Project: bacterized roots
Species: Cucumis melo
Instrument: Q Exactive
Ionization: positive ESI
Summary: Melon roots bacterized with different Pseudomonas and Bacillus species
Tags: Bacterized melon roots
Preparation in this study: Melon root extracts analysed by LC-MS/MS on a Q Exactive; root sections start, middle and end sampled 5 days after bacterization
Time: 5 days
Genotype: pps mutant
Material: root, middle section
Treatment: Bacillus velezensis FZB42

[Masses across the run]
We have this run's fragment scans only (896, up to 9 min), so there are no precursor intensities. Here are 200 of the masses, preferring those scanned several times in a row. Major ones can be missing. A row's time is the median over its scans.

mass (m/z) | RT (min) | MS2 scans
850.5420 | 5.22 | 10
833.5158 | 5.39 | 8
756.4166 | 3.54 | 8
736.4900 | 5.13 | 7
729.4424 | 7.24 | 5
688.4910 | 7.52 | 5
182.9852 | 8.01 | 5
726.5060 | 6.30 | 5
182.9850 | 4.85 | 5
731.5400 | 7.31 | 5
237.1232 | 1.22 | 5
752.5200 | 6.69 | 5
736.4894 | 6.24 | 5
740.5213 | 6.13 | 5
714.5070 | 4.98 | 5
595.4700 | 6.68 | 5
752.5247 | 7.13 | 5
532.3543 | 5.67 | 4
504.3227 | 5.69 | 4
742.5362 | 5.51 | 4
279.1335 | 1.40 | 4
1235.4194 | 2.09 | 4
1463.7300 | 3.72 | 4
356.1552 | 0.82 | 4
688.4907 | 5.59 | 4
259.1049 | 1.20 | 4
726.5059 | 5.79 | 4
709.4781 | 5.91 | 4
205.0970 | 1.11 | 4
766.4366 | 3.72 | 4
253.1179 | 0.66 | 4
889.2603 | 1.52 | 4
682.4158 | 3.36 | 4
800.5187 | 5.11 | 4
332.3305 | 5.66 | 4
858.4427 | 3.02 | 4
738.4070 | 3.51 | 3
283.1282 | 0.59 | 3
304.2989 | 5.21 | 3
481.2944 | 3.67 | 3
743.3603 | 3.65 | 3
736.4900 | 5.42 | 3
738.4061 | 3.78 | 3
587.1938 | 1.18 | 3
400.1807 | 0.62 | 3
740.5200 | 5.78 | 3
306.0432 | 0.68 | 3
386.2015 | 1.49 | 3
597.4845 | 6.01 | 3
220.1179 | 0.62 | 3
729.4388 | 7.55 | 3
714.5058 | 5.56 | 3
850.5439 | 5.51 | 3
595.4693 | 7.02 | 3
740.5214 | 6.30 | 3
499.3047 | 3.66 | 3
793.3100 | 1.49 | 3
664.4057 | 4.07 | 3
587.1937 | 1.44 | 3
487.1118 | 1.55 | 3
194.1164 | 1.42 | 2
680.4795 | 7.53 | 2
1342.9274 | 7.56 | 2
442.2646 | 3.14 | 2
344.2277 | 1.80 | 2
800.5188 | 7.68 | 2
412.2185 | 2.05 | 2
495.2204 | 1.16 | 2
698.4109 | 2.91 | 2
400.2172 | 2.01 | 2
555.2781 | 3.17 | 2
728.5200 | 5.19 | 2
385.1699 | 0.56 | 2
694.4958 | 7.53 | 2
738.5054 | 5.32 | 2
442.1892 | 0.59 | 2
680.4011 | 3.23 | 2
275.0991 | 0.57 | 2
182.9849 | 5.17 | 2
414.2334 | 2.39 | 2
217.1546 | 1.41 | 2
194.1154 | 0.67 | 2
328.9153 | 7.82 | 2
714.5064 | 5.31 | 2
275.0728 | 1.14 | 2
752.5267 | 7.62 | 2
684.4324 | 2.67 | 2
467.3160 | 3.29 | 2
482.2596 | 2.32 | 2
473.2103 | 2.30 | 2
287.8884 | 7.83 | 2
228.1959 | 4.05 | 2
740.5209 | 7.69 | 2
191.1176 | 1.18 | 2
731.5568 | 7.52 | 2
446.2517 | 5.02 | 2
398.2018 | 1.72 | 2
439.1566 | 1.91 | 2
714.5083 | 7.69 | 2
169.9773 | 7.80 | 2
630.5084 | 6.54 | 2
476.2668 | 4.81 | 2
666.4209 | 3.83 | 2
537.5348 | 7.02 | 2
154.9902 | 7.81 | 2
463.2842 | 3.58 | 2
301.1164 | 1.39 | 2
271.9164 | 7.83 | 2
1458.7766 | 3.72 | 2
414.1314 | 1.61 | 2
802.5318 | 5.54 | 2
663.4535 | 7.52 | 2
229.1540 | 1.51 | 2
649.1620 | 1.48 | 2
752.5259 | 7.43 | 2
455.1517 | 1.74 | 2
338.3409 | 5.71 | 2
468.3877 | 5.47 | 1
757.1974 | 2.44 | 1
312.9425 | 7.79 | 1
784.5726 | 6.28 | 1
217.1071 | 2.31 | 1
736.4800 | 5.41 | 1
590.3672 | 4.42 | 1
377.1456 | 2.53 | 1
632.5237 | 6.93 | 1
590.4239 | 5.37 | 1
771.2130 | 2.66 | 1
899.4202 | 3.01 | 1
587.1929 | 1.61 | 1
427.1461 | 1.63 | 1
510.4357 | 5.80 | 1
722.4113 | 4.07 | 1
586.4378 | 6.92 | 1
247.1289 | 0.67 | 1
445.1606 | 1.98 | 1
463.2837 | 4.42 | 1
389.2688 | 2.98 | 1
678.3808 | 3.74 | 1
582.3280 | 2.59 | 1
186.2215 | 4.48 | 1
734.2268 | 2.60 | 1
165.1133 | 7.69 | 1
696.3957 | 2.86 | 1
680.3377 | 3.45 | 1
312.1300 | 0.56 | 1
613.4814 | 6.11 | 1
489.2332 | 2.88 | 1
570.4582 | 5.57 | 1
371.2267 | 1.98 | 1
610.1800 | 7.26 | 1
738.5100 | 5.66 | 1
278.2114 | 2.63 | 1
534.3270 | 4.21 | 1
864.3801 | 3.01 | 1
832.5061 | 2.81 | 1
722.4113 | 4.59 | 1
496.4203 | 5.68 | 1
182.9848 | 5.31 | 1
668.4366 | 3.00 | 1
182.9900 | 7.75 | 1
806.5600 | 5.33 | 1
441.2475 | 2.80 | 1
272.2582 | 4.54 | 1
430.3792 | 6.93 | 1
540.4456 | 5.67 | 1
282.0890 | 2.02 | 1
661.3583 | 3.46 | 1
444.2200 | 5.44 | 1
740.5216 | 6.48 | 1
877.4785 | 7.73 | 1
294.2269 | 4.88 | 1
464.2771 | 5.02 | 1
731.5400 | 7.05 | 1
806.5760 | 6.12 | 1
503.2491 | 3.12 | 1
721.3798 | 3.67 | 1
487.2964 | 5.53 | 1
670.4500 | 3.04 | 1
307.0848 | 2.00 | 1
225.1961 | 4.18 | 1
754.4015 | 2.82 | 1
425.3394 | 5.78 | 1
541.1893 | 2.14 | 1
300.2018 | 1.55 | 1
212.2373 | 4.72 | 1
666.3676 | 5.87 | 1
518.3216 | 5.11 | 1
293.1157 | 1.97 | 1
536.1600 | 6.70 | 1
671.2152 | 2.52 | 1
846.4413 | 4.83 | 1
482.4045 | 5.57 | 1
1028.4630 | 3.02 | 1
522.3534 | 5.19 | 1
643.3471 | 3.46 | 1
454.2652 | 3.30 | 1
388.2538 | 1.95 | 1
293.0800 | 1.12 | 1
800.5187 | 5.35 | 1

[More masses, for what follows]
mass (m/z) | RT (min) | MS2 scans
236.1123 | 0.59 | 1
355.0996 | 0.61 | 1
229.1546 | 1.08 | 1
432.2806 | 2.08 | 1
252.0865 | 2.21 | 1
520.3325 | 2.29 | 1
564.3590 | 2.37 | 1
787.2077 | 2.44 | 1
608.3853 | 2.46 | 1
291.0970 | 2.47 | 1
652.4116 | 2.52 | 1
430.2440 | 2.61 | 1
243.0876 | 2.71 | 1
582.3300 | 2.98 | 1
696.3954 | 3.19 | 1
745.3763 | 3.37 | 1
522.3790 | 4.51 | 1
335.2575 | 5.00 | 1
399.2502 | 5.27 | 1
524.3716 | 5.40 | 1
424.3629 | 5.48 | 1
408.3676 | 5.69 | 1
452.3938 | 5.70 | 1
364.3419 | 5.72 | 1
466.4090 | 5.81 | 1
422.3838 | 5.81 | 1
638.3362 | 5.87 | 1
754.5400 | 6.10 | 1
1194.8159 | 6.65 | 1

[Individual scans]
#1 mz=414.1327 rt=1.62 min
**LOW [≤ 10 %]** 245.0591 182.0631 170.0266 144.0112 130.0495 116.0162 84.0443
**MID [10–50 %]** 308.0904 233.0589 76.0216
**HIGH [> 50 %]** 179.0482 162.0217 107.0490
Tentatively S-(4-Hydroxybenzyl)glutathione, NC(CCC(=O)NC(CSCc1ccc(O)cc1)C(=O)NCC(=O)O)C(=O)O or a related isomer (C17H23N3O7S, [M+H]+). Estimated probability 0.65. Class: Carboxylic acids and derivatives.
Assigned peaks:
  76.0216 = C2H6NS+
  84.0443 = C4H6NO+
  107.0490 = C7H7O+
  116.0162 = C4H6NOS+
  130.0495 = C5H8NO3+
  144.0112 = C5H6NO2S+
  162.0217 = C5H8NO3S+
  182.0631 = C9H12NOS+
  308.0904 = C10H18N3O6S+
Structure candidates for C17H23N3O7S [M+H]+, most likely first:
  S-(4-Hydroxybenzyl)glutathione, NC(CCC(=O)NC(CSCc1ccc(O)cc1)C(=O)NCC(=O)O)C(=O)O: 0.17
  NC(CCC(=O)NC(CSCc1ccccc1O)C(=O)NCC(=O)O)C(=O)O: 0.03
  other: 0.80

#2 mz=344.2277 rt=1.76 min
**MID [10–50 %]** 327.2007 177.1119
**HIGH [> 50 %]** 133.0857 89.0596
heptaethylene glycol, OCCOCCOCCOCCOCCOCCOCCO; C14H30O8, [M+NH4]+. No standard was run. Estimated probability 0.96.
Assigned peaks:
  89.0596 = C4H9O2+
  133.0857 = C6H13O3+
  177.1119 = C8H17O4+
  327.2007 = C14H31O8+ (loss of NH3)
Structure candidates for C14H30O8 [M+NH4]+, most likely first:
  heptaethylene glycol, OCCOCCOCCOCCOCCOCCOCCO: 0.96
  other: 0.04

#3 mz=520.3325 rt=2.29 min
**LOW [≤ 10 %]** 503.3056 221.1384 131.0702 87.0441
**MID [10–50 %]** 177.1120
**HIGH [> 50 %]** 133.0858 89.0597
C22H46O12, seen as [M+NH4]+. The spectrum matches undecaethylene glycol, OCCOCCOCCOCCOCCOCCOCCOCCOCCOCCOCCO (MSI level 2). Belongs to Organooxygen compounds.
Assigned peaks:
  87.0441 = C4H7O2+
  89.0597 = C4H9O2+
  131.0702 = C6H11O3+
  133.0858 = C6H13O3+
  177.1120 = C8H17O4+
  221.1384 = C10H21O5+
  503.3056 = C22H47O12+ (loss of NH3)

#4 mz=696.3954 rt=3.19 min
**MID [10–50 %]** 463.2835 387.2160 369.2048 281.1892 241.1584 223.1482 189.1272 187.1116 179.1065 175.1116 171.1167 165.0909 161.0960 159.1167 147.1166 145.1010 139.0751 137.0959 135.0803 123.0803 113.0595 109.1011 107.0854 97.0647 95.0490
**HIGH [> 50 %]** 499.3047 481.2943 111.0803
Tentative: arvenin III (C36H54O12, [M+NH4]+), CC(C)(O)C=CC(=O)C(C)(O)C1C(O)CC2(C)C3CC=C4C(CC(OC5OC(CO)C(O)C(O)C5O)C(=O)C4(C)C)C3(C)C(=O)CC12C, or a close isomer.
Assigned peaks:
  95.0490 = C6H7O+
  97.0647 = C6H9O+
  107.0854 = C8H11+
  109.1011 = C8H13+
  111.0803 = C7H11O+
  113.0595 = C6H9O2+
  123.0803 = C8H11O+
  135.0803 = C9H11O+
  137.0959 = C9H13O+
  139.0751 = C8H11O2+
  145.1010 = C11H13+
  147.1166 = C11H15+
  159.1167 = C12H15+
  161.0960 = C11H13O+
  171.1167 = C13H15+
  175.1116 = C12H15O+
  187.1116 = C13H15O+
  189.1272 = C13H17O+
  223.1482 = C17H19+
  241.1584 = C17H21O+
  369.2048 = C23H29O4+
  387.2160 = C23H31O5+
  499.3047 = C30H43O6+

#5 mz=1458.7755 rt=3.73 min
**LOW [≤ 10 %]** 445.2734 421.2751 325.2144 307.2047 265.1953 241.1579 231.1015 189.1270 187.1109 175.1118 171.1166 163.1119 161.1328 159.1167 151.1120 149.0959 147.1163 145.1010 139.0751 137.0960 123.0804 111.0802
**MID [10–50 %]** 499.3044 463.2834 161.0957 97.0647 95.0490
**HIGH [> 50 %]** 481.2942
Tentatively Cucurbitacin B 2-O-beta-D-glucoside, CC(=O)OC(C)(C)C=CC(=O)C(C)(O)C1C(O)CC2(C)C3CC=C4C(CC(OC5OC(CO)C(O)C(O)C5O)C(=O)C4(C)C)C3(C)C(=O)CC12C or a related isomer (C38H56O13, [2M+NH4]+). Estimated probability 0.69. Class: Steroids and steroid derivatives. This ion alone may not settle the call.
Assigned peaks:
  95.0490 = C6H7O+
  97.0647 = C6H9O+
  111.0802 = C7H11O+
  123.0804 = C8H11O+
  137.0960 = C9H13O+
  139.0751 = C8H11O2+
  145.1010 = C11H13+
  147.1163 = C11H15+
  151.1120 = C10H15O+
  159.1167 = C12H15+
  161.0957 = C11H13O+
  161.1328 = C12H17+
  163.1119 = C11H15O+
  171.1166 = C13H15+
  175.1118 = C12H15O+
  187.1109 = C13H15O+
  189.1270 = C13H17O+
  231.1015 = C14H15O3+
  241.1579 = C17H21O+
  265.1953 = C20H25+
  307.2047 = C22H27O+
  325.2144 = C22H29O2+
  445.2734 = C30H37O3+
  463.2834 = C30H39O4+
  481.2942 = C30H41O5+
  499.3044 = C30H43O6+

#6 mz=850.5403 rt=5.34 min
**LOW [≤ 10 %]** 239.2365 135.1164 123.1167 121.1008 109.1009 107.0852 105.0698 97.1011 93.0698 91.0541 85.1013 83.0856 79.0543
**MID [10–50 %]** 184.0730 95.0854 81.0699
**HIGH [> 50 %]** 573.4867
[M+NH4]+ of PI 34:3, C43H77O13P (rule-based lipid annotation).
Assigned peaks:
  79.0543 = C6H7+
  81.0699 = C6H9+
  83.0856 = C6H11+
  85.1013 = C6H13+
  93.0698 = C7H9+
  95.0854 = C7H11+
  97.1011 = C7H13+
  107.0852 = C8H11+
  109.1009 = C8H13+
  121.1008 = C9H13+
  123.1167 = C9H15+
  135.1164 = C10H15+
  573.4867 = C37H65O4+

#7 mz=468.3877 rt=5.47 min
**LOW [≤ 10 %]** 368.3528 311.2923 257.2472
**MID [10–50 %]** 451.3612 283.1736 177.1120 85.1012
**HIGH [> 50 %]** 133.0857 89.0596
Tentatively Hexaethylene glycol monododecyl ether, CCCCCCCCCCCCOCCOCCOCCOCCOCCOCCO or a related isomer (C24H50O7, [M+NH4]+). Estimated probability 0.67. Class: Organooxygen compounds.
Assigned peaks:
  85.1012 = C6H13+
  257.2472 = C16H33O2+
  283.1736 = C12H27O7+
  368.3528 = C23H46NO2+
  451.3612 = C24H51O7+ (loss of NH3)

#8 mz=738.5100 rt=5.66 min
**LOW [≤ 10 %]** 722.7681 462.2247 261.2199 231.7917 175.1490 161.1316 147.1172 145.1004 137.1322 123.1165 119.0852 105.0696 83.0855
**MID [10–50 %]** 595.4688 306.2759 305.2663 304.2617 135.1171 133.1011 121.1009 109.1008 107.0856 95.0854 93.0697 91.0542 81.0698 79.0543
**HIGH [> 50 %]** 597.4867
Lipid: PE 36:5 (C41H72NO8P, [M+H]+).
Assigned peaks:
  79.0543 = C6H7+
  81.0698 = C6H9+
  83.0855 = C6H11+
  91.0542 = C7H7+
  93.0697 = C7H9+
  95.0854 = C7H11+
  105.0696 = C8H9+
  107.0856 = C8H11+
  109.1008 = C8H13+
  119.0852 = C9H11+
  121.1009 = C9H13+
  123.1165 = C9H15+
  133.1011 = C10H13+
  135.1171 = C10H15+
  145.1004 = C11H13+
  161.1316 = C12H17+
  261.2199 = C18H29O+
  304.2617 = C20H34NO+
  597.4867 = C39H65O4+

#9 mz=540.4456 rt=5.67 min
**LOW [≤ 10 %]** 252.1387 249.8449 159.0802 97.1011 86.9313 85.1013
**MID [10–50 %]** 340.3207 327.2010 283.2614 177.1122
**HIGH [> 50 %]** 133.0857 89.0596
Tentatively CCCCCCCCCCCCCCOCCOCCOCCOCCOCCOCCOCCO or a related isomer (C28H58O8, [M+NH4]+). Estimated probability 0.58. Class: Organooxygen compounds.
Assigned peaks:
  85.1013 = C6H13+
  159.0802 = C11H11O+
  283.2614 = C18H35O2+
  327.2010 = C14H31O8+

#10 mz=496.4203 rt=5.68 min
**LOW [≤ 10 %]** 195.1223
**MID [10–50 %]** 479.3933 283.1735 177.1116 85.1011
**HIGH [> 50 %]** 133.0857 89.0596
Tentatively 3,6,9,12,15,18-Hexaoxadotriacontan-1-ol, CCCCCCCCCCCCCCOCCOCCOCCOCCOCCOCCO or a related isomer (C26H54O7, [M+NH4]+). Estimated probability 0.59. Class: Organooxygen compounds.
Assigned peaks:
  85.1011 = C6H13+
  283.1735 = C12H27O7+
  479.3933 = C26H55O7+ (loss of NH3)

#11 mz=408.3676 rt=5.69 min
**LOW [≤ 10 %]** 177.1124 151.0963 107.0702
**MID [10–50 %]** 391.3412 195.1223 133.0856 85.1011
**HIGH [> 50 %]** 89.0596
Tentatively 2-[2-[2-(2-tetradecoxyethoxy)ethoxy]ethoxy]ethanol, CCCCCCCCCCCCCCOCCOCCOCCOCCO or a related isomer (C22H46O5, [M+NH4]+). Estimated probability 0.69. Class: Organooxygen compounds.
Assigned peaks:
  85.1011 = C6H13+
  107.0702 = C4H11O3+
  151.0963 = C6H15O4+
  195.1223 = C8H19O5+
  391.3412 = C22H47O5+ (loss of NH3)

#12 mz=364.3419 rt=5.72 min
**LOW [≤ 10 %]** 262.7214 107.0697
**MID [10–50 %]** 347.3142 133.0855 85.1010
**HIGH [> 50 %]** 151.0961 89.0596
Tentatively 2-[2-(2-tetradecoxyethoxy)ethoxy]ethanol, CCCCCCCCCCCCCCOCCOCCOCCO or a related isomer (C20H42O4, [M+NH4]+). Estimated probability 0.61. Class: Organooxygen compounds.
Assigned peaks:
  85.1010 = C6H13+
  107.0697 = C4H11O3+
  151.0961 = C6H15O4+
  347.3142 = C20H43O4+ (loss of NH3)

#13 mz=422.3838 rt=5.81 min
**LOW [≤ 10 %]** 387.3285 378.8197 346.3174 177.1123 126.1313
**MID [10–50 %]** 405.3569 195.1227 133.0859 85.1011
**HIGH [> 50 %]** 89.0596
Tentatively 2-[2-[2-(2-pentadecoxyethoxy)ethoxy]ethoxy]ethanol, CCCCCCCCCCCCCCCOCCOCCOCCOCCO or a related isomer (C23H48O5, [M+NH4]+). Estimated probability 0.69. Class: Organooxygen compounds.
Assigned peaks:
  85.1011 = C6H13+
  195.1227 = C8H19O5+
  405.3569 = C23H49O5+ (loss of NH3)

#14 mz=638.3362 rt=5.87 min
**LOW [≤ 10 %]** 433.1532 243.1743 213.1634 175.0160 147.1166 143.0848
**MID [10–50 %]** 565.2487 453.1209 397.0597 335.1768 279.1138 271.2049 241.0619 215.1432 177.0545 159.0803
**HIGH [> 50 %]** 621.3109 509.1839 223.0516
[M+NH4]+ of C33H50O7P2; best candidate, uncertain: CC(C)(C)c1ccc(OP2OCC3(CO2)COP(=O)(Oc2ccc(C(C)(C)C)cc2C(C)(C)C)OC3)c(C(C)(C)C)c1. Estimated probability 0.53.
Assigned peaks:
  147.1166 = C11H15+
  159.0803 = C11H11O+
  177.0545 = C10H9O3+
  213.1634 = C16H21+
  215.1432 = C15H19O+
  223.0516 = C11H12O3P+
  241.0619 = C11H14O4P+
  243.1743 = C17H23O+
  271.2049 = C19H27O+
  279.1138 = C15H20O3P+
  335.1768 = C19H28O3P+
  397.0597 = C17H19O7P2+
  433.1532 = C19H31O7P2+
  453.1209 = C21H27O7P2+
  509.1839 = C25H35O7P2+
  565.2487 = C29H43O7P2+ (loss of C4H11N)
  621.3109 = C33H51O7P2+ (loss of NH3)
Structure candidates for C33H50O7P2 [M+NH4]+, most likely first:
  CC(C)(C)c1ccc(OP2OCC3(CO2)COP(=O)(Oc2ccc(C(C)(C)C)cc2C(C)(C)C)OC3)c(C(C)(C)C)c1: 0.53
  other: 0.47

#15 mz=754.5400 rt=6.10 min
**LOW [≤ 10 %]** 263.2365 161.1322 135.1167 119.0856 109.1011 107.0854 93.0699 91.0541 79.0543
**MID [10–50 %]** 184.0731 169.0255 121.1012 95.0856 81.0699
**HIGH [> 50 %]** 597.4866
Probably PA 39:5, C42H73O8P, as [M+NH4]+. Estimated probability 0.81.
Assigned peaks:
  79.0543 = C6H7+
  81.0699 = C6H9+
  93.0699 = C7H9+
  95.0856 = C7H11+
  107.0854 = C8H11+
  109.1011 = C8H13+
  121.1012 = C9H13+
  135.1167 = C10H15+
  161.1322 = C12H17+
  169.0255 = C4H10O5P+
  184.0731 = C5H15NO4P+
  263.2365 = C18H31O+

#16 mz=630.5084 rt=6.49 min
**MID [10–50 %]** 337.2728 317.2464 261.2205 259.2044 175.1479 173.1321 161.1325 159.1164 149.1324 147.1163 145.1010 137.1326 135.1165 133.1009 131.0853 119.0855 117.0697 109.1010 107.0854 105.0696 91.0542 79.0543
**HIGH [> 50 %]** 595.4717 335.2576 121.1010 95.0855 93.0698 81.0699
Lipid: DG 18:3_18:3 (C39H64O5, [M+NH4]+). Chain lengths come from the fragments; sn-positions and double-bond positions are open.
Assigned peaks:
  79.0543 = C6H7+
  81.0699 = C6H9+
  91.0542 = C7H7+
  93.0698 = C7H9+
  95.0855 = C7H11+
  105.0696 = C8H9+
  107.0854 = C8H11+
  109.1010 = C8H13+
  117.0697 = C9H9+
  119.0855 = C9H11+
  121.1010 = C9H13+
  131.0853 = C10H11+
  133.1009 = C10H13+
  135.1165 = C10H15+
  137.1326 = C10H17+
  145.1010 = C11H13+
  147.1163 = C11H15+
  149.1324 = C11H17+
  159.1164 = C12H15+
  161.1325 = C12H17+
  173.1321 = C13H17+
  175.1479 = C13H19+
  259.2044 = C18H27O+
  261.2205 = C18H29O+
  317.2464 = C21H33O2+
  335.2576 = C21H35O3+
  337.2728 = C21H37O3+
  595.4717 = C39H63O4+ (loss of H2O + NH3)

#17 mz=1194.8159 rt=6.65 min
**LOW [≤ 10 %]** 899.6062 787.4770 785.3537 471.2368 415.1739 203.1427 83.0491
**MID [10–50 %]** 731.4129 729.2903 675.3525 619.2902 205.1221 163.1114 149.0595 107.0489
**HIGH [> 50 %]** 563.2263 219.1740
Likely Antioxidant 1010, CC(C)(C)c1cc(CCC(=O)OCC(COC(=O)CCc2cc(C(C)(C)C)c(O)c(C(C)(C)C)c2)(COC(=O)CCc2cc(C(C)(C)C)c(O)c(C(C)(C)C)c2)COC(=O)CCc2cc(C(C)(C)C)c(O)c(C(C)(C)C)c2)cc(C(C)(C)C)c1O (C73H108O12, [M+NH4]+). Estimated probability 0.85.
Assigned peaks:
  83.0491 = C5H7O+
  107.0489 = C7H7O+ hydroxybenzyl
  149.0595 = C9H9O2+
  163.1114 = C11H15O+
  203.1427 = C14H19O+
  205.1221 = C13H17O2+
  219.1740 = C15H23O+
  415.1739 = C23H27O7+
  675.3525 = C40H51O9+
  729.2903 = C41H45O12+
  731.4129 = C44H59O9+
  787.4770 = C48H67O9+
Structure candidates for C73H108O12 [M+NH4]+, most likely first:
  Antioxidant 1010, CC(C)(C)c1cc(CCC(=O)OCC(COC(=O)CCc2cc(C(C)(C)C)c(O)c(C(C)(C)C)c2)(COC(=O)CCc2cc(C(C)(C)C)c(O)c(C(C)(C)C)c2)COC(=O)CCc2cc(C(C)(C)C)c(O)c(C(C)(C)C)c2)cc(C(C)(C)C)c1O: 0.85
  other: 0.15

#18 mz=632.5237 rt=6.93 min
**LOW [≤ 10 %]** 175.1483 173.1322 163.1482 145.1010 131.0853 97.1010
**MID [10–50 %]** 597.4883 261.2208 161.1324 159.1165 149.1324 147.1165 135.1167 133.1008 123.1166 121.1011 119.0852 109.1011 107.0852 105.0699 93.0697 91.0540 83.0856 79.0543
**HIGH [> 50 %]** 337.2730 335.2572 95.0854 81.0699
The fragments point to diacylglycerol: DG 18:2_18:3, C39H66O5, [M+NH4]+.
Assigned peaks:
  79.0543 = C6H7+
  81.0699 = C6H9+
  83.0856 = C6H11+
  91.0540 = C7H7+
  93.0697 = C7H9+
  95.0854 = C7H11+
  97.1010 = C7H13+
  105.0699 = C8H9+
  107.0852 = C8H11+
  109.1011 = C8H13+
  119.0852 = C9H11+
  121.1011 = C9H13+
  123.1166 = C9H15+
  131.0853 = C10H11+
  133.1008 = C10H13+
  135.1167 = C10H15+
  145.1010 = C11H13+
  147.1165 = C11H15+
  149.1324 = C11H17+
  159.1165 = C12H15+
  161.1324 = C12H17+
  163.1482 = C12H19+
  173.1322 = C13H17+
  175.1483 = C13H19+
  261.2208 = C18H29O+
  335.2572 = C21H35O3+
  337.2730 = C21H37O3+
  597.4883 = C39H65O4+ (loss of H2O + NH3)

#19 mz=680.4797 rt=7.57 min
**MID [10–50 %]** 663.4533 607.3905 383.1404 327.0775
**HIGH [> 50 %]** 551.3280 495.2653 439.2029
Likely Tris(2,4-di-tert-butylphenyl)phosphate, CC(C)(C)c1ccc(OP(=O)(Oc2ccc(C(C)(C)C)cc2C(C)(C)C)Oc2ccc(C(C)(C)C)cc2C(C)(C)C)c(C(C)(C)C)c1 (C42H63O4P, [M+NH4]+). Estimated probability 0.84. Class: Organic phosphoric acids and derivatives.
Assigned peaks:
  327.0775 = C18H16O4P+
  383.1404 = C22H24O4P+
  439.2029 = C26H32O4P+
  495.2653 = C30H40O4P+
  551.3280 = C34H48O4P+
  607.3905 = C38H56O4P+ (loss of C4H11N)
  663.4533 = C42H64O4P+ (loss of NH3)
Structure candidates for C42H63O4P [M+NH4]+, most likely first:
  Tris(2,4-di-tert-butylphenyl)phosphate, CC(C)(C)c1ccc(OP(=O)(Oc2ccc(C(C)(C)C)cc2C(C)(C)C)Oc2ccc(C(C)(C)C)cc2C(C)(C)C)c(C(C)(C)C)c1: 0.84
  other: 0.16

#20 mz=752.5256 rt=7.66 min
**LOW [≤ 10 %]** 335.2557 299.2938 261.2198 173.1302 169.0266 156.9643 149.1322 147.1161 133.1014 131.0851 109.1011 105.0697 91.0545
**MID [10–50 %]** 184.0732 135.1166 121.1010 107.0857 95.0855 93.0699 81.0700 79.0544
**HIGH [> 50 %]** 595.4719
Tentatively CCC=CCC=CCC=CCC=CCCCCC(=O)OC(COC(=O)CCCCCCCC=CCC=CCCCCCC)COP(=O)(O)OCC or a related isomer (C42H71O8P, [M+NH4]+). Estimated probability 0.52.
Assigned peaks:
  79.0544 = C6H7+
  81.0700 = C6H9+
  91.0545 = C7H7+
  93.0699 = C7H9+
  95.0855 = C7H11+
  105.0697 = C8H9+
  107.0857 = C8H11+
  109.1011 = C8H13+
  121.1010 = C9H13+
  133.1014 = C10H13+
  135.1166 = C10H15+
  147.1161 = C11H15+
  149.1322 = C11H17+
  169.0266 = C4H10O5P+
  184.0732 = C5H15NO4P+
  261.2198 = C18H29O+
  335.2557 = C21H35O3+

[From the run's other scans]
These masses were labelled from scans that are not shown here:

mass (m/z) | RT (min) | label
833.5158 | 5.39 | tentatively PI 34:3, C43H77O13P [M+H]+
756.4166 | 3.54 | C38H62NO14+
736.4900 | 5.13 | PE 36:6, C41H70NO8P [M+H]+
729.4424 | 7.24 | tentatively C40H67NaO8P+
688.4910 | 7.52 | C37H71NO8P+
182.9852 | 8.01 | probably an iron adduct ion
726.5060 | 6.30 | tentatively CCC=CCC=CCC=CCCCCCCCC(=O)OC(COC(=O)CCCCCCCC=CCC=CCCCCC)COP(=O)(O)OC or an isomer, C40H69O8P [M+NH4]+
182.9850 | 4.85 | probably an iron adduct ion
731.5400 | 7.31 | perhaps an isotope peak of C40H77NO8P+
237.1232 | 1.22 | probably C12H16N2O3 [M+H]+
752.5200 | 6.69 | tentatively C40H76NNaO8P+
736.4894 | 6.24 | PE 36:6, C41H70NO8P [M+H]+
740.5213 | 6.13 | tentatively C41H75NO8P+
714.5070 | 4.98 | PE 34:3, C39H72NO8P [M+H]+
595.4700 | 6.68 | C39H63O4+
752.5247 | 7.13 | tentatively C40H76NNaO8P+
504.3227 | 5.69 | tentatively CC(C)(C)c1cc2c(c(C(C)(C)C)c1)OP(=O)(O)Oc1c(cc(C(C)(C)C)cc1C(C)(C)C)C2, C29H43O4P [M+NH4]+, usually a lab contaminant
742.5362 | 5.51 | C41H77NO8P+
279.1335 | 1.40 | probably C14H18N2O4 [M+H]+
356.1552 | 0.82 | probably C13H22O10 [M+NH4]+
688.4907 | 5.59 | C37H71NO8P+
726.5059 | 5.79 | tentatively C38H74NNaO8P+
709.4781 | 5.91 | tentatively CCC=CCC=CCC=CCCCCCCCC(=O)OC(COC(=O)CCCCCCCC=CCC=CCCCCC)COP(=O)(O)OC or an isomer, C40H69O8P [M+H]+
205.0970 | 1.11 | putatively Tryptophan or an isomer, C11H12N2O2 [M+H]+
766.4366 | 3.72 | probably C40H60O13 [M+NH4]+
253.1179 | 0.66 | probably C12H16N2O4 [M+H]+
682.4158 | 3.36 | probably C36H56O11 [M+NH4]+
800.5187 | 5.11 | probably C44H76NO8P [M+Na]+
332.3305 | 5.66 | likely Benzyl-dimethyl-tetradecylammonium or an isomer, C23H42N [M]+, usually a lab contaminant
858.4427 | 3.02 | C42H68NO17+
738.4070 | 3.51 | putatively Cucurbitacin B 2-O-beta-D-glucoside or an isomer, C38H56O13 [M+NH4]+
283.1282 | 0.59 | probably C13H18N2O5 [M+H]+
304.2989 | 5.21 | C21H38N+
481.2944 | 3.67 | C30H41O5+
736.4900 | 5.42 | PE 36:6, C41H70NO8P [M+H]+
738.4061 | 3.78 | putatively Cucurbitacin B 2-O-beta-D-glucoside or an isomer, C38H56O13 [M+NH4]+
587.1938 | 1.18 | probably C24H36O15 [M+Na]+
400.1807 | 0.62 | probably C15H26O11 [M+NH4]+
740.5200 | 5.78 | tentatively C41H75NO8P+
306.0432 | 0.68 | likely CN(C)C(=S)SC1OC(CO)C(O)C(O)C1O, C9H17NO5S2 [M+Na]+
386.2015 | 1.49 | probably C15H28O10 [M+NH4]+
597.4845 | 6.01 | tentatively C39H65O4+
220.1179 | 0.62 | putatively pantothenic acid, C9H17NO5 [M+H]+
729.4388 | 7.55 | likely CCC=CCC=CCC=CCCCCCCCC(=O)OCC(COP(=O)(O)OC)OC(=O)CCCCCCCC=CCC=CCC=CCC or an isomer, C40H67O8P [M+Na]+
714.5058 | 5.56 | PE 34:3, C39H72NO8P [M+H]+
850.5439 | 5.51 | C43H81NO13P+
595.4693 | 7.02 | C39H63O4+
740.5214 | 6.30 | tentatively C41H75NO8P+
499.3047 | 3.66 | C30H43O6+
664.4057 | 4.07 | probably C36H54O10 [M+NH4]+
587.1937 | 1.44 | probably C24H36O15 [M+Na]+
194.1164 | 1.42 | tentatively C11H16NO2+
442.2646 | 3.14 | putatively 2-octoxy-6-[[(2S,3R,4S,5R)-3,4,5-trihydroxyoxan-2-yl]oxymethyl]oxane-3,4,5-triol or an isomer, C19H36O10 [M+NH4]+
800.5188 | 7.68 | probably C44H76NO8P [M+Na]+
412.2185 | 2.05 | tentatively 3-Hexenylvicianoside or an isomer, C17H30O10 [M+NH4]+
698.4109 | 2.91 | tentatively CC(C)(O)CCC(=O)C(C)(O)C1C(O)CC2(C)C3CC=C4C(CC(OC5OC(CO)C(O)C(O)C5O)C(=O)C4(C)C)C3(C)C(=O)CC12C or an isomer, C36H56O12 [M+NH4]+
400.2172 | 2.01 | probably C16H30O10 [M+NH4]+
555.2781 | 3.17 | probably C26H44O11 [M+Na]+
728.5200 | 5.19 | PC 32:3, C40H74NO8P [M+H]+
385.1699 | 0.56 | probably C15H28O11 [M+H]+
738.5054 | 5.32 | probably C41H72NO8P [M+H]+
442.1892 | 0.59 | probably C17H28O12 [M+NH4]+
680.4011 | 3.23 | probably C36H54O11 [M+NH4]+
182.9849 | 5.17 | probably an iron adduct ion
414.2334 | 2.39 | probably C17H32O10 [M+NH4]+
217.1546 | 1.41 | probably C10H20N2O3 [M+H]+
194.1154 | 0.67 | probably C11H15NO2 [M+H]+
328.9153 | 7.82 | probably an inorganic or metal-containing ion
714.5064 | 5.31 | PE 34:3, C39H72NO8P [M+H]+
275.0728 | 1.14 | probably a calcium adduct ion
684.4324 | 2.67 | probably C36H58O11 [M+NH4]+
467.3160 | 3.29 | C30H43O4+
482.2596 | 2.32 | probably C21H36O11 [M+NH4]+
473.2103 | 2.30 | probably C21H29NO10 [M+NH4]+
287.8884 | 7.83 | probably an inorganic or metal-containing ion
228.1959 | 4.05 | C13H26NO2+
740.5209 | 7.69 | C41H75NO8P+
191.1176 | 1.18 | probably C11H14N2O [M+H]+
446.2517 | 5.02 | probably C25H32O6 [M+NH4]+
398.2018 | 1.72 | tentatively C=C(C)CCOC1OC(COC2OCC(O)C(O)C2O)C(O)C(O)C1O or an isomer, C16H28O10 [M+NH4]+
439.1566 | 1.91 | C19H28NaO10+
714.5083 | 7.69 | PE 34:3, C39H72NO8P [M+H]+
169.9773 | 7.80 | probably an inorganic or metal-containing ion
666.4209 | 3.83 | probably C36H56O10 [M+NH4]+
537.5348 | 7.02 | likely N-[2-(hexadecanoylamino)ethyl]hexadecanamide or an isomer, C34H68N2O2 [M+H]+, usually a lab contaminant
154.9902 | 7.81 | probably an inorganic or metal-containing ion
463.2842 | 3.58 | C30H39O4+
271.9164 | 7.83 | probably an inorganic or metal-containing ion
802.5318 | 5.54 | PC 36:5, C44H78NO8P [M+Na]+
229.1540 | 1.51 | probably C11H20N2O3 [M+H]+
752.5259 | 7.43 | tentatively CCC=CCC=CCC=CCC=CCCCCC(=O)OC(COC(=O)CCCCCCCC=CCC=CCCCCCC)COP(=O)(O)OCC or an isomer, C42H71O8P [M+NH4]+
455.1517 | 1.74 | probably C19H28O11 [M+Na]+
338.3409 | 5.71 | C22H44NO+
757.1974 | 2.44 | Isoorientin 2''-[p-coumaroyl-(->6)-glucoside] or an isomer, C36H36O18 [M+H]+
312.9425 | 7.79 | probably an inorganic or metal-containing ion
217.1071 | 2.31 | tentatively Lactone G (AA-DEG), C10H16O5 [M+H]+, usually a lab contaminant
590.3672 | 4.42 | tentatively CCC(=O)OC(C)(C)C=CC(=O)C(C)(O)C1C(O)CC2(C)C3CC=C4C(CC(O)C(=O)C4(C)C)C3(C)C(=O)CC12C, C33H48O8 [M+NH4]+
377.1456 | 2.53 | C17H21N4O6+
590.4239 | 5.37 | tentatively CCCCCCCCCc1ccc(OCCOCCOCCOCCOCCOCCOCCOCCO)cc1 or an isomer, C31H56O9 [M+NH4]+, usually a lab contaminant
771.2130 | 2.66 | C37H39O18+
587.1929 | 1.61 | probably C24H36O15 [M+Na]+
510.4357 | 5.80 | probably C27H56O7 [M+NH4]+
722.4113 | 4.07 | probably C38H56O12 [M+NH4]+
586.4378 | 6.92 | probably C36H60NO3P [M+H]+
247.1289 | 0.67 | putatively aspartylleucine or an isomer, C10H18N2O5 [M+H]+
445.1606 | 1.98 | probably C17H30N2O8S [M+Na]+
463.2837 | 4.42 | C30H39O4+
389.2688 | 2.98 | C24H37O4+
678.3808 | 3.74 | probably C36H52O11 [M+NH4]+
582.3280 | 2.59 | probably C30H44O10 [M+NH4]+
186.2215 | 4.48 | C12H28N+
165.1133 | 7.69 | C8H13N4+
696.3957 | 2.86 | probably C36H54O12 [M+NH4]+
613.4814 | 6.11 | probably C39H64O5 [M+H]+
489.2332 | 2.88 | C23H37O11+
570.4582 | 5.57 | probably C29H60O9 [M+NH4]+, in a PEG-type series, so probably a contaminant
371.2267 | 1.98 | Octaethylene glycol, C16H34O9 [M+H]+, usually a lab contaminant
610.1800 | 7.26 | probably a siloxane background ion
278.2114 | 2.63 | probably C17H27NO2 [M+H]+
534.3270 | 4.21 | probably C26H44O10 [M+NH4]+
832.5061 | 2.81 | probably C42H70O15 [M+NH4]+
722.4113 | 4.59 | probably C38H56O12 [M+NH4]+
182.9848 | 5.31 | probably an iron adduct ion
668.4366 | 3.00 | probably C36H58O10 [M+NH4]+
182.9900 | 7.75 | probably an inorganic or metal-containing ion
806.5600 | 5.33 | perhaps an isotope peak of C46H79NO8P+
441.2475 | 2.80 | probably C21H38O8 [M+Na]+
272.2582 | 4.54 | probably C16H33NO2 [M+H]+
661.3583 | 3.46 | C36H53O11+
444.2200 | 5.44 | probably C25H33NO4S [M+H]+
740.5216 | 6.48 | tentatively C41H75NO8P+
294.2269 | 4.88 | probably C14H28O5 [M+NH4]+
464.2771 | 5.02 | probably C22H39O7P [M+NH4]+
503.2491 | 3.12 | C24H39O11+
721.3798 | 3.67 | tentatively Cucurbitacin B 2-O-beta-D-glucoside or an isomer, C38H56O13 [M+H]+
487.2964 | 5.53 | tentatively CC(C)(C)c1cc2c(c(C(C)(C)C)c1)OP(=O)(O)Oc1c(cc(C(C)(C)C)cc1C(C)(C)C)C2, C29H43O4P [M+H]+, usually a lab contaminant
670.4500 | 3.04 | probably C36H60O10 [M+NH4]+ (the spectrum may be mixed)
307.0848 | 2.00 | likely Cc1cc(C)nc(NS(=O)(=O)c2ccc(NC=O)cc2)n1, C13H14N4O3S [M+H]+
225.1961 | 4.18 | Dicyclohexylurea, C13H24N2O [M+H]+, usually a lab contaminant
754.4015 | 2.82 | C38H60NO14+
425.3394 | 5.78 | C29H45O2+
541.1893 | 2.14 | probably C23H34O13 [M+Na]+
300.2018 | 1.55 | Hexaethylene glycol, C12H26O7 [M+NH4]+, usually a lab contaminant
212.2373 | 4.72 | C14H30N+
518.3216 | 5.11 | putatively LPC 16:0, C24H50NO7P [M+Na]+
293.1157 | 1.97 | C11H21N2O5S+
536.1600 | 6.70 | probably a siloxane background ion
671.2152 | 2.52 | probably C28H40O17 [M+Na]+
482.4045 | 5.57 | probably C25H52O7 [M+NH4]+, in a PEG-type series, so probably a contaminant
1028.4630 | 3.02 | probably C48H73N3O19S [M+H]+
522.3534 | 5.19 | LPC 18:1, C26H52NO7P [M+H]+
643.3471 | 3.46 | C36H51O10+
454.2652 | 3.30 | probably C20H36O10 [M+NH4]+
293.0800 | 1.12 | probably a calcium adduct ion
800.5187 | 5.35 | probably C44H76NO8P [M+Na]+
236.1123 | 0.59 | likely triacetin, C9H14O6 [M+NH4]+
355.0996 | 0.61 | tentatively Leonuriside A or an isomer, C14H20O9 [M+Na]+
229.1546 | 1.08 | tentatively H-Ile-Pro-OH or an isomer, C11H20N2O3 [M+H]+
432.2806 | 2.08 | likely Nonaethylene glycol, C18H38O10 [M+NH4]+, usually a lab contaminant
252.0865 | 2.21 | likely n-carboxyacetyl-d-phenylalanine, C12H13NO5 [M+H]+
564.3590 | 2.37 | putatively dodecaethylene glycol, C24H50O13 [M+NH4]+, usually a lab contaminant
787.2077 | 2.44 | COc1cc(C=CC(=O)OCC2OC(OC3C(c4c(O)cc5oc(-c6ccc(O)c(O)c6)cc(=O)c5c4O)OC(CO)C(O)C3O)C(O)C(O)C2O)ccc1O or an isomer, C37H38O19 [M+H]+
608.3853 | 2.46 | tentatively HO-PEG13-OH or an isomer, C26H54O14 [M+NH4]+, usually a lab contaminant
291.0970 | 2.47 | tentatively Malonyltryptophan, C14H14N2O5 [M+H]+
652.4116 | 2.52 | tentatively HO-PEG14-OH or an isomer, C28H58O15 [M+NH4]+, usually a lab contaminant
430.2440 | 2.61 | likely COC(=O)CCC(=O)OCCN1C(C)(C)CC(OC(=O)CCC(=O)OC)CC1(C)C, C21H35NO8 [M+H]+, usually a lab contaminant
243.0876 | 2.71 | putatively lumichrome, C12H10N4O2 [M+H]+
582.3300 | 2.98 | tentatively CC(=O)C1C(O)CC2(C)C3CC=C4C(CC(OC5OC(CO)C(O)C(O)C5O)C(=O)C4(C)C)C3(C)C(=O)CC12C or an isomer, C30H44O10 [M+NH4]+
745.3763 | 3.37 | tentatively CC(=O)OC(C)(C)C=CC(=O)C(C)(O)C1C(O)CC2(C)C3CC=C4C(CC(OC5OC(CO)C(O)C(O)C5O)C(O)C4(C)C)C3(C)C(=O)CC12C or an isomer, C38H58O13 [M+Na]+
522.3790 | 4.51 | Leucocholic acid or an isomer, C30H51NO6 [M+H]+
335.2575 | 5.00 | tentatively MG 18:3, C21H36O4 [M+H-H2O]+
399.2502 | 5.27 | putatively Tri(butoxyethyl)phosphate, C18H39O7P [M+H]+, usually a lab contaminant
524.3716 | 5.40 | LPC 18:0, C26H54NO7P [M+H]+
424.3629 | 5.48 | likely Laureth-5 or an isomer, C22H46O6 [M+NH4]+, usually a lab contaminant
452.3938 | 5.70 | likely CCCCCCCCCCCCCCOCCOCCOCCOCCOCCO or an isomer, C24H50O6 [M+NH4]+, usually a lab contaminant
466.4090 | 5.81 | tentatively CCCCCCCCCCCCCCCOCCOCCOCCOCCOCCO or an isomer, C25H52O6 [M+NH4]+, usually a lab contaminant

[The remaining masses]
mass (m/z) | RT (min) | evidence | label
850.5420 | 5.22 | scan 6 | PI 34:3, C43H77O13P [M+NH4]+
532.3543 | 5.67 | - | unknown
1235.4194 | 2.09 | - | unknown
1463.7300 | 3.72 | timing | probably [2M+Na]+ of the molecule that gives 738.4061 (putatively Cucurbitacin B 2-O-beta-D-glucoside or an isomer)
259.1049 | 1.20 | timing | probably [M+Na]+ of the molecule that gives 237.1232 (C12H16N2O3)
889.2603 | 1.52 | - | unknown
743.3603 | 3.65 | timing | probably [M+Na]+ of the molecule that gives 721.3798 (tentatively Cucurbitacin B 2-O-beta-D-glucoside or an isomer)
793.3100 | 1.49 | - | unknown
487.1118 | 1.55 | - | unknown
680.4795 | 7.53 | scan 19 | likely Tris(2,4-di-tert-butylphenyl)phosphate, C42H63O4P [M+NH4]+, usually a lab contaminant
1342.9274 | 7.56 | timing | probably [2M+NH4]+ of the molecule that gives 680.4795 (likely Tris(2,4-di-tert-butylphenyl)phosphate), usually a lab contaminant
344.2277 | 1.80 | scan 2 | heptaethylene glycol, C14H30O8 [M+NH4]+, usually a lab contaminant
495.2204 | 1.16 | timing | probably [2M+Na]+ of the molecule that gives 237.1232 (C12H16N2O3)
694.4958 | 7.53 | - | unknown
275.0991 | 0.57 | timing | probably [M+Na]+ of the molecule that gives 253.1179 (C12H16N2O4)
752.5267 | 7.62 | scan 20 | tentatively CCC=CCC=CCC=CCC=CCCCCC(=O)OC(COC(=O)CCCCCCCC=CCC=CCCCCCC)COP(=O)(O)OCC or an isomer, C42H71O8P [M+NH4]+
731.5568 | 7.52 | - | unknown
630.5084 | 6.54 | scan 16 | DG 18:3_18:3, C39H64O5 [M+NH4]+
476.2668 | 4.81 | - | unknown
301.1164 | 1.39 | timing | probably [M+Na]+ of the molecule that gives 279.1335 (C14H18N2O4)
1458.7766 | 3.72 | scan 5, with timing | probably [2M+NH4]+ of the molecule that gives 738.4061 (putatively Cucurbitacin B 2-O-beta-D-glucoside or an isomer)
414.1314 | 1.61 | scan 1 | tentatively S-(4-Hydroxybenzyl)glutathione or an isomer, C17H23N3O7S [M+H]+
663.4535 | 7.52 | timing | probably [M+H]+ of the molecule that gives 680.4795 (likely Tris(2,4-di-tert-butylphenyl)phosphate), usually a lab contaminant
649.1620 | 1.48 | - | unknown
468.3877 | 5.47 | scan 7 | tentatively Hexaethylene glycol monododecyl ether or an isomer, C24H50O7 [M+NH4]+, usually a lab contaminant
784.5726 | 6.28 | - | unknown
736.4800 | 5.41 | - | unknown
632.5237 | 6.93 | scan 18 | DG 18:2_18:3, C39H66O5 [M+NH4]+
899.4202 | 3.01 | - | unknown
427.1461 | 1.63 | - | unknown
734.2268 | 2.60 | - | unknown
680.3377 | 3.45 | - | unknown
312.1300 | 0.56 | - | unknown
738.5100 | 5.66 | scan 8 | PE 36:5, C41H72NO8P [M+H]+
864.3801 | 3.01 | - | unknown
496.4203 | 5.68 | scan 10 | tentatively 3,6,9,12,15,18-Hexaoxadotriacontan-1-ol or an isomer, C26H54O7 [M+NH4]+, usually a lab contaminant
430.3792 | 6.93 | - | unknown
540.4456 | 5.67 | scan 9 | tentatively CCCCCCCCCCCCCCOCCOCCOCCOCCOCCOCCOCCO or an isomer, C28H58O8 [M+NH4]+, usually a lab contaminant
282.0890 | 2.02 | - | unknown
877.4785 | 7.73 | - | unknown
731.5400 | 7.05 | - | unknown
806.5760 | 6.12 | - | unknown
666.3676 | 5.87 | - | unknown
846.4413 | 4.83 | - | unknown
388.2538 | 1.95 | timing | probably [M+NH4]+ of the molecule that gives 371.2267 (Octaethylene glycol), usually a lab contaminant
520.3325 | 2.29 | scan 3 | putatively undecaethylene glycol, C22H46O12 [M+NH4]+, usually a lab contaminant
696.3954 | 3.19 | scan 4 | tentatively arvenin III or an isomer, C36H54O12 [M+NH4]+
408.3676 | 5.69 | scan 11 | tentatively 2-[2-[2-(2-tetradecoxyethoxy)ethoxy]ethoxy]ethanol or an isomer, C22H46O5 [M+NH4]+, usually a lab contaminant
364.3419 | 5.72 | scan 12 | tentatively 2-[2-(2-tetradecoxyethoxy)ethoxy]ethanol or an isomer, C20H42O4 [M+NH4]+, usually a lab contaminant
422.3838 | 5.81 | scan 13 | tentatively 2-[2-[2-(2-pentadecoxyethoxy)ethoxy]ethoxy]ethanol or an isomer, C23H48O5 [M+NH4]+, usually a lab contaminant
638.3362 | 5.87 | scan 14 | tentatively CC(C)(C)c1ccc(OP2OCC3(CO2)COP(=O)(Oc2ccc(C(C)(C)C)cc2C(C)(C)C)OC3)c(C(C)(C)C)c1, C33H50O7P2 [M+NH4]+, usually a lab contaminant
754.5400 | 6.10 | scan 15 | likely PA 39:5, C42H73O8P [M+NH4]+
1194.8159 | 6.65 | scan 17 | likely Antioxidant 1010, C73H108O12 [M+NH4]+, usually a lab contaminant

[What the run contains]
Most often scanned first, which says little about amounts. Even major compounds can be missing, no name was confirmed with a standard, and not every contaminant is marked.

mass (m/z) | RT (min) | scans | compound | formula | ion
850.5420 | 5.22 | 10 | PI 34:3 | C43H77O13P | [M+NH4]+
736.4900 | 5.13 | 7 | PE 36:6 | C41H70NO8P | [M+H]+
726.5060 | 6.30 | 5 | tentatively CCC=CCC=CCC=CCCCCCCCC(=O)OC(COC(=O)CCCCCCCC=CCC=CCCCCC)COP(=O)(O)OC or an isomer | C40H69O8P | [M+NH4]+
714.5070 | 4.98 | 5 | PE 34:3 | C39H72NO8P | [M+H]+
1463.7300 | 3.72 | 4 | putatively Cucurbitacin B 2-O-beta-D-glucoside or an isomer | C38H56O13 | probably [2M+Na]+
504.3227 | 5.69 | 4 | tentatively CC(C)(C)c1cc2c(c(C(C)(C)C)c1)OP(=O)(O)Oc1c(cc(C(C)(C)C)cc1C(C)(C)C)C2, usually a lab contaminant | C29H43O4P | [M+NH4]+
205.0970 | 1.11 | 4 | putatively Tryptophan or an isomer | C11H12N2O2 | [M+H]+
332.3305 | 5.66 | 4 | likely Benzyl-dimethyl-tetradecylammonium or an isomer, usually a lab contaminant | C23H42N | [M]+
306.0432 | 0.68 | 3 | likely CN(C)C(=S)SC1OC(CO)C(O)C(O)C1O | C9H17NO5S2 | [M+Na]+
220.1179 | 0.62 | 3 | putatively pantothenic acid | C9H17NO5 | [M+H]+
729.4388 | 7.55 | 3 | likely CCC=CCC=CCC=CCCCCCCCC(=O)OCC(COP(=O)(O)OC)OC(=O)CCCCCCCC=CCC=CCC=CCC or an isomer | C40H67O8P | [M+Na]+
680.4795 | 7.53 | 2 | likely Tris(2,4-di-tert-butylphenyl)phosphate, usually a lab contaminant | C42H63O4P | [M+NH4]+
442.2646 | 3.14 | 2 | putatively 2-octoxy-6-[[(2S,3R,4S,5R)-3,4,5-trihydroxyoxan-2-yl]oxymethyl]oxane-3,4,5-triol or an isomer | C19H36O10 | [M+NH4]+
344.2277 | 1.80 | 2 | heptaethylene glycol, usually a lab contaminant | C14H30O8 | [M+NH4]+
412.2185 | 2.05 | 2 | tentatively 3-Hexenylvicianoside or an isomer | C17H30O10 | [M+NH4]+
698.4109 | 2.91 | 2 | tentatively CC(C)(O)CCC(=O)C(C)(O)C1C(O)CC2(C)C3CC=C4C(CC(OC5OC(CO)C(O)C(O)C5O)C(=O)C4(C)C)C3(C)C(=O)CC12C or an isomer | C36H56O12 | [M+NH4]+
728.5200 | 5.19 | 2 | PC 32:3 | C40H74NO8P | [M+H]+
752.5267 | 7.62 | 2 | tentatively CCC=CCC=CCC=CCC=CCCCCC(=O)OC(COC(=O)CCCCCCCC=CCC=CCCCCCC)COP(=O)(O)OCC or an isomer | C42H71O8P | [M+NH4]+
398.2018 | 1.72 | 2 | tentatively C=C(C)CCOC1OC(COC2OCC(O)C(O)C2O)C(O)C(O)C1O or an isomer | C16H28O10 | [M+NH4]+
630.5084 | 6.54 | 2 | DG 18:3_18:3 | C39H64O5 | [M+NH4]+
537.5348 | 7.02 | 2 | likely N-[2-(hexadecanoylamino)ethyl]hexadecanamide or an isomer, usually a lab contaminant | C34H68N2O2 | [M+H]+
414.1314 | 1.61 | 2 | tentatively S-(4-Hydroxybenzyl)glutathione or an isomer | C17H23N3O7S | [M+H]+
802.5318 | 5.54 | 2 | PC 36:5 | C44H78NO8P | [M+Na]+
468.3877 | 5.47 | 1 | tentatively Hexaethylene glycol monododecyl ether or an isomer, usually a lab contaminant | C24H50O7 | [M+NH4]+
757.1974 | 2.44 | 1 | Isoorientin 2''-[p-coumaroyl-(->6)-glucoside] or an isomer | C36H36O18 | [M+H]+
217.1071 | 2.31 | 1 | tentatively Lactone G (AA-DEG), usually a lab contaminant | C10H16O5 | [M+H]+
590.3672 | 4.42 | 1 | tentatively CCC(=O)OC(C)(C)C=CC(=O)C(C)(O)C1C(O)CC2(C)C3CC=C4C(CC(O)C(=O)C4(C)C)C3(C)C(=O)CC12C | C33H48O8 | [M+NH4]+
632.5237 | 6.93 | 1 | DG 18:2_18:3 | C39H66O5 | [M+NH4]+
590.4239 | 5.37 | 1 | tentatively CCCCCCCCCc1ccc(OCCOCCOCCOCCOCCOCCOCCOCCO)cc1 or an isomer, usually a lab contaminant | C31H56O9 | [M+NH4]+
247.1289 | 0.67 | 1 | putatively aspartylleucine or an isomer | C10H18N2O5 | [M+H]+
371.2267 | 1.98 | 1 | Octaethylene glycol, usually a lab contaminant | C16H34O9 | [M+H]+
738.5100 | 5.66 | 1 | PE 36:5 | C41H72NO8P | [M+H]+
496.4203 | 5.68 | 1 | tentatively 3,6,9,12,15,18-Hexaoxadotriacontan-1-ol or an isomer, usually a lab contaminant | C26H54O7 | [M+NH4]+
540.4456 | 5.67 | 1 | tentatively CCCCCCCCCCCCCCOCCOCCOCCOCCOCCOCCOCCO or an isomer, usually a lab contaminant | C28H58O8 | [M+NH4]+
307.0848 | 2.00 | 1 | likely Cc1cc(C)nc(NS(=O)(=O)c2ccc(NC=O)cc2)n1 | C13H14N4O3S | [M+H]+
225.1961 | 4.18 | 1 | Dicyclohexylurea, usually a lab contaminant | C13H24N2O | [M+H]+
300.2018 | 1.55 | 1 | Hexaethylene glycol, usually a lab contaminant | C12H26O7 | [M+NH4]+
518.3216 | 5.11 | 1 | putatively LPC 16:0 | C24H50NO7P | [M+Na]+
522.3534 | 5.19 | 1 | LPC 18:1 | C26H52NO7P | [M+H]+
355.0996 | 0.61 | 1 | tentatively Leonuriside A or an isomer | C14H20O9 | [M+Na]+
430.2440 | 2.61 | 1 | likely COC(=O)CCC(=O)OCCN1C(C)(C)CC(OC(=O)CCC(=O)OC)CC1(C)C, usually a lab contaminant | C21H35NO8 | [M+H]+
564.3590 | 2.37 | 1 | putatively dodecaethylene glycol, usually a lab contaminant | C24H50O13 | [M+NH4]+
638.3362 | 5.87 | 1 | tentatively CC(C)(C)c1ccc(OP2OCC3(CO2)COP(=O)(Oc2ccc(C(C)(C)C)cc2C(C)(C)C)OC3)c(C(C)(C)C)c1, usually a lab contaminant | C33H50O7P2 | [M+NH4]+
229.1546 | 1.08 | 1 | tentatively H-Ile-Pro-OH or an isomer | C11H20N2O3 | [M+H]+
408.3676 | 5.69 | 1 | tentatively 2-[2-[2-(2-tetradecoxyethoxy)ethoxy]ethoxy]ethanol or an isomer, usually a lab contaminant | C22H46O5 | [M+NH4]+
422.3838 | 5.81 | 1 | tentatively 2-[2-[2-(2-pentadecoxyethoxy)ethoxy]ethoxy]ethanol or an isomer, usually a lab contaminant | C23H48O5 | [M+NH4]+
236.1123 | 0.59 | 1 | likely triacetin | C9H14O6 | [M+NH4]+
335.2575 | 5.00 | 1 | tentatively MG 18:3 | C21H36O4 | [M+H-H2O]+
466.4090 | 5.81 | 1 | tentatively CCCCCCCCCCCCCCCOCCOCCOCCOCCOCCO or an isomer, usually a lab contaminant | C25H52O6 | [M+NH4]+
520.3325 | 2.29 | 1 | putatively undecaethylene glycol, usually a lab contaminant | C22H46O12 | [M+NH4]+
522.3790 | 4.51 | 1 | Leucocholic acid or an isomer | C30H51NO6 | [M+H]+
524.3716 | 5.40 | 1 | LPC 18:0 | C26H54NO7P | [M+H]+
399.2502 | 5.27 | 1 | putatively Tri(butoxyethyl)phosphate, usually a lab contaminant | C18H39O7P | [M+H]+
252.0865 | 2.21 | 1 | likely n-carboxyacetyl-d-phenylalanine | C12H13NO5 | [M+H]+
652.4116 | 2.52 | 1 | tentatively HO-PEG14-OH or an isomer, usually a lab contaminant | C28H58O15 | [M+NH4]+
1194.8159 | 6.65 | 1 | likely Antioxidant 1010, usually a lab contaminant | C73H108O12 | [M+NH4]+
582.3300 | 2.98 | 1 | tentatively CC(=O)C1C(O)CC2(C)C3CC=C4C(CC(OC5OC(CO)C(O)C(O)C5O)C(=O)C4(C)C)C3(C)C(=O)CC12C or an isomer | C30H44O10 | [M+NH4]+
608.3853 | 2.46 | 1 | tentatively HO-PEG13-OH or an isomer, usually a lab contaminant | C26H54O14 | [M+NH4]+
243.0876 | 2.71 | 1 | putatively lumichrome | C12H10N4O2 | [M+H]+
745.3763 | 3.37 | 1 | tentatively CC(=O)OC(C)(C)C=CC(=O)C(C)(O)C1C(O)CC2(C)C3CC=C4C(CC(OC5OC(CO)C(O)C(O)C5O)C(O)C4(C)C)C3(C)C(=O)CC12C or an isomer | C38H58O13 | [M+Na]+
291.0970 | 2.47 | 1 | tentatively Malonyltryptophan | C14H14N2O5 | [M+H]+
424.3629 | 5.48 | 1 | likely Laureth-5 or an isomer, usually a lab contaminant | C22H46O6 | [M+NH4]+
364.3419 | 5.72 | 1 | tentatively 2-[2-(2-tetradecoxyethoxy)ethoxy]ethanol or an isomer, usually a lab contaminant | C20H42O4 | [M+NH4]+
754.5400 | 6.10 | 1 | likely PA 39:5 | C42H73O8P | [M+NH4]+
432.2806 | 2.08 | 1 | likely Nonaethylene glycol, usually a lab contaminant | C18H38O10 | [M+NH4]+
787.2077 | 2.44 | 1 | COc1cc(C=CC(=O)OCC2OC(OC3C(c4c(O)cc5oc(-c6ccc(O)c(O)c6)cc(=O)c5c4O)OC(CO)C(O)C3O)C(O)C(O)C2O)ccc1O or an isomer | C37H38O19 | [M+H]+
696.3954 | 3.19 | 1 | tentatively arvenin III or an isomer | C36H54O12 | [M+NH4]+
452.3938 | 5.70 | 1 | likely CCCCCCCCCCCCCCOCCOCCOCCOCCOCCO or an isomer, usually a lab contaminant | C24H50O6 | [M+NH4]+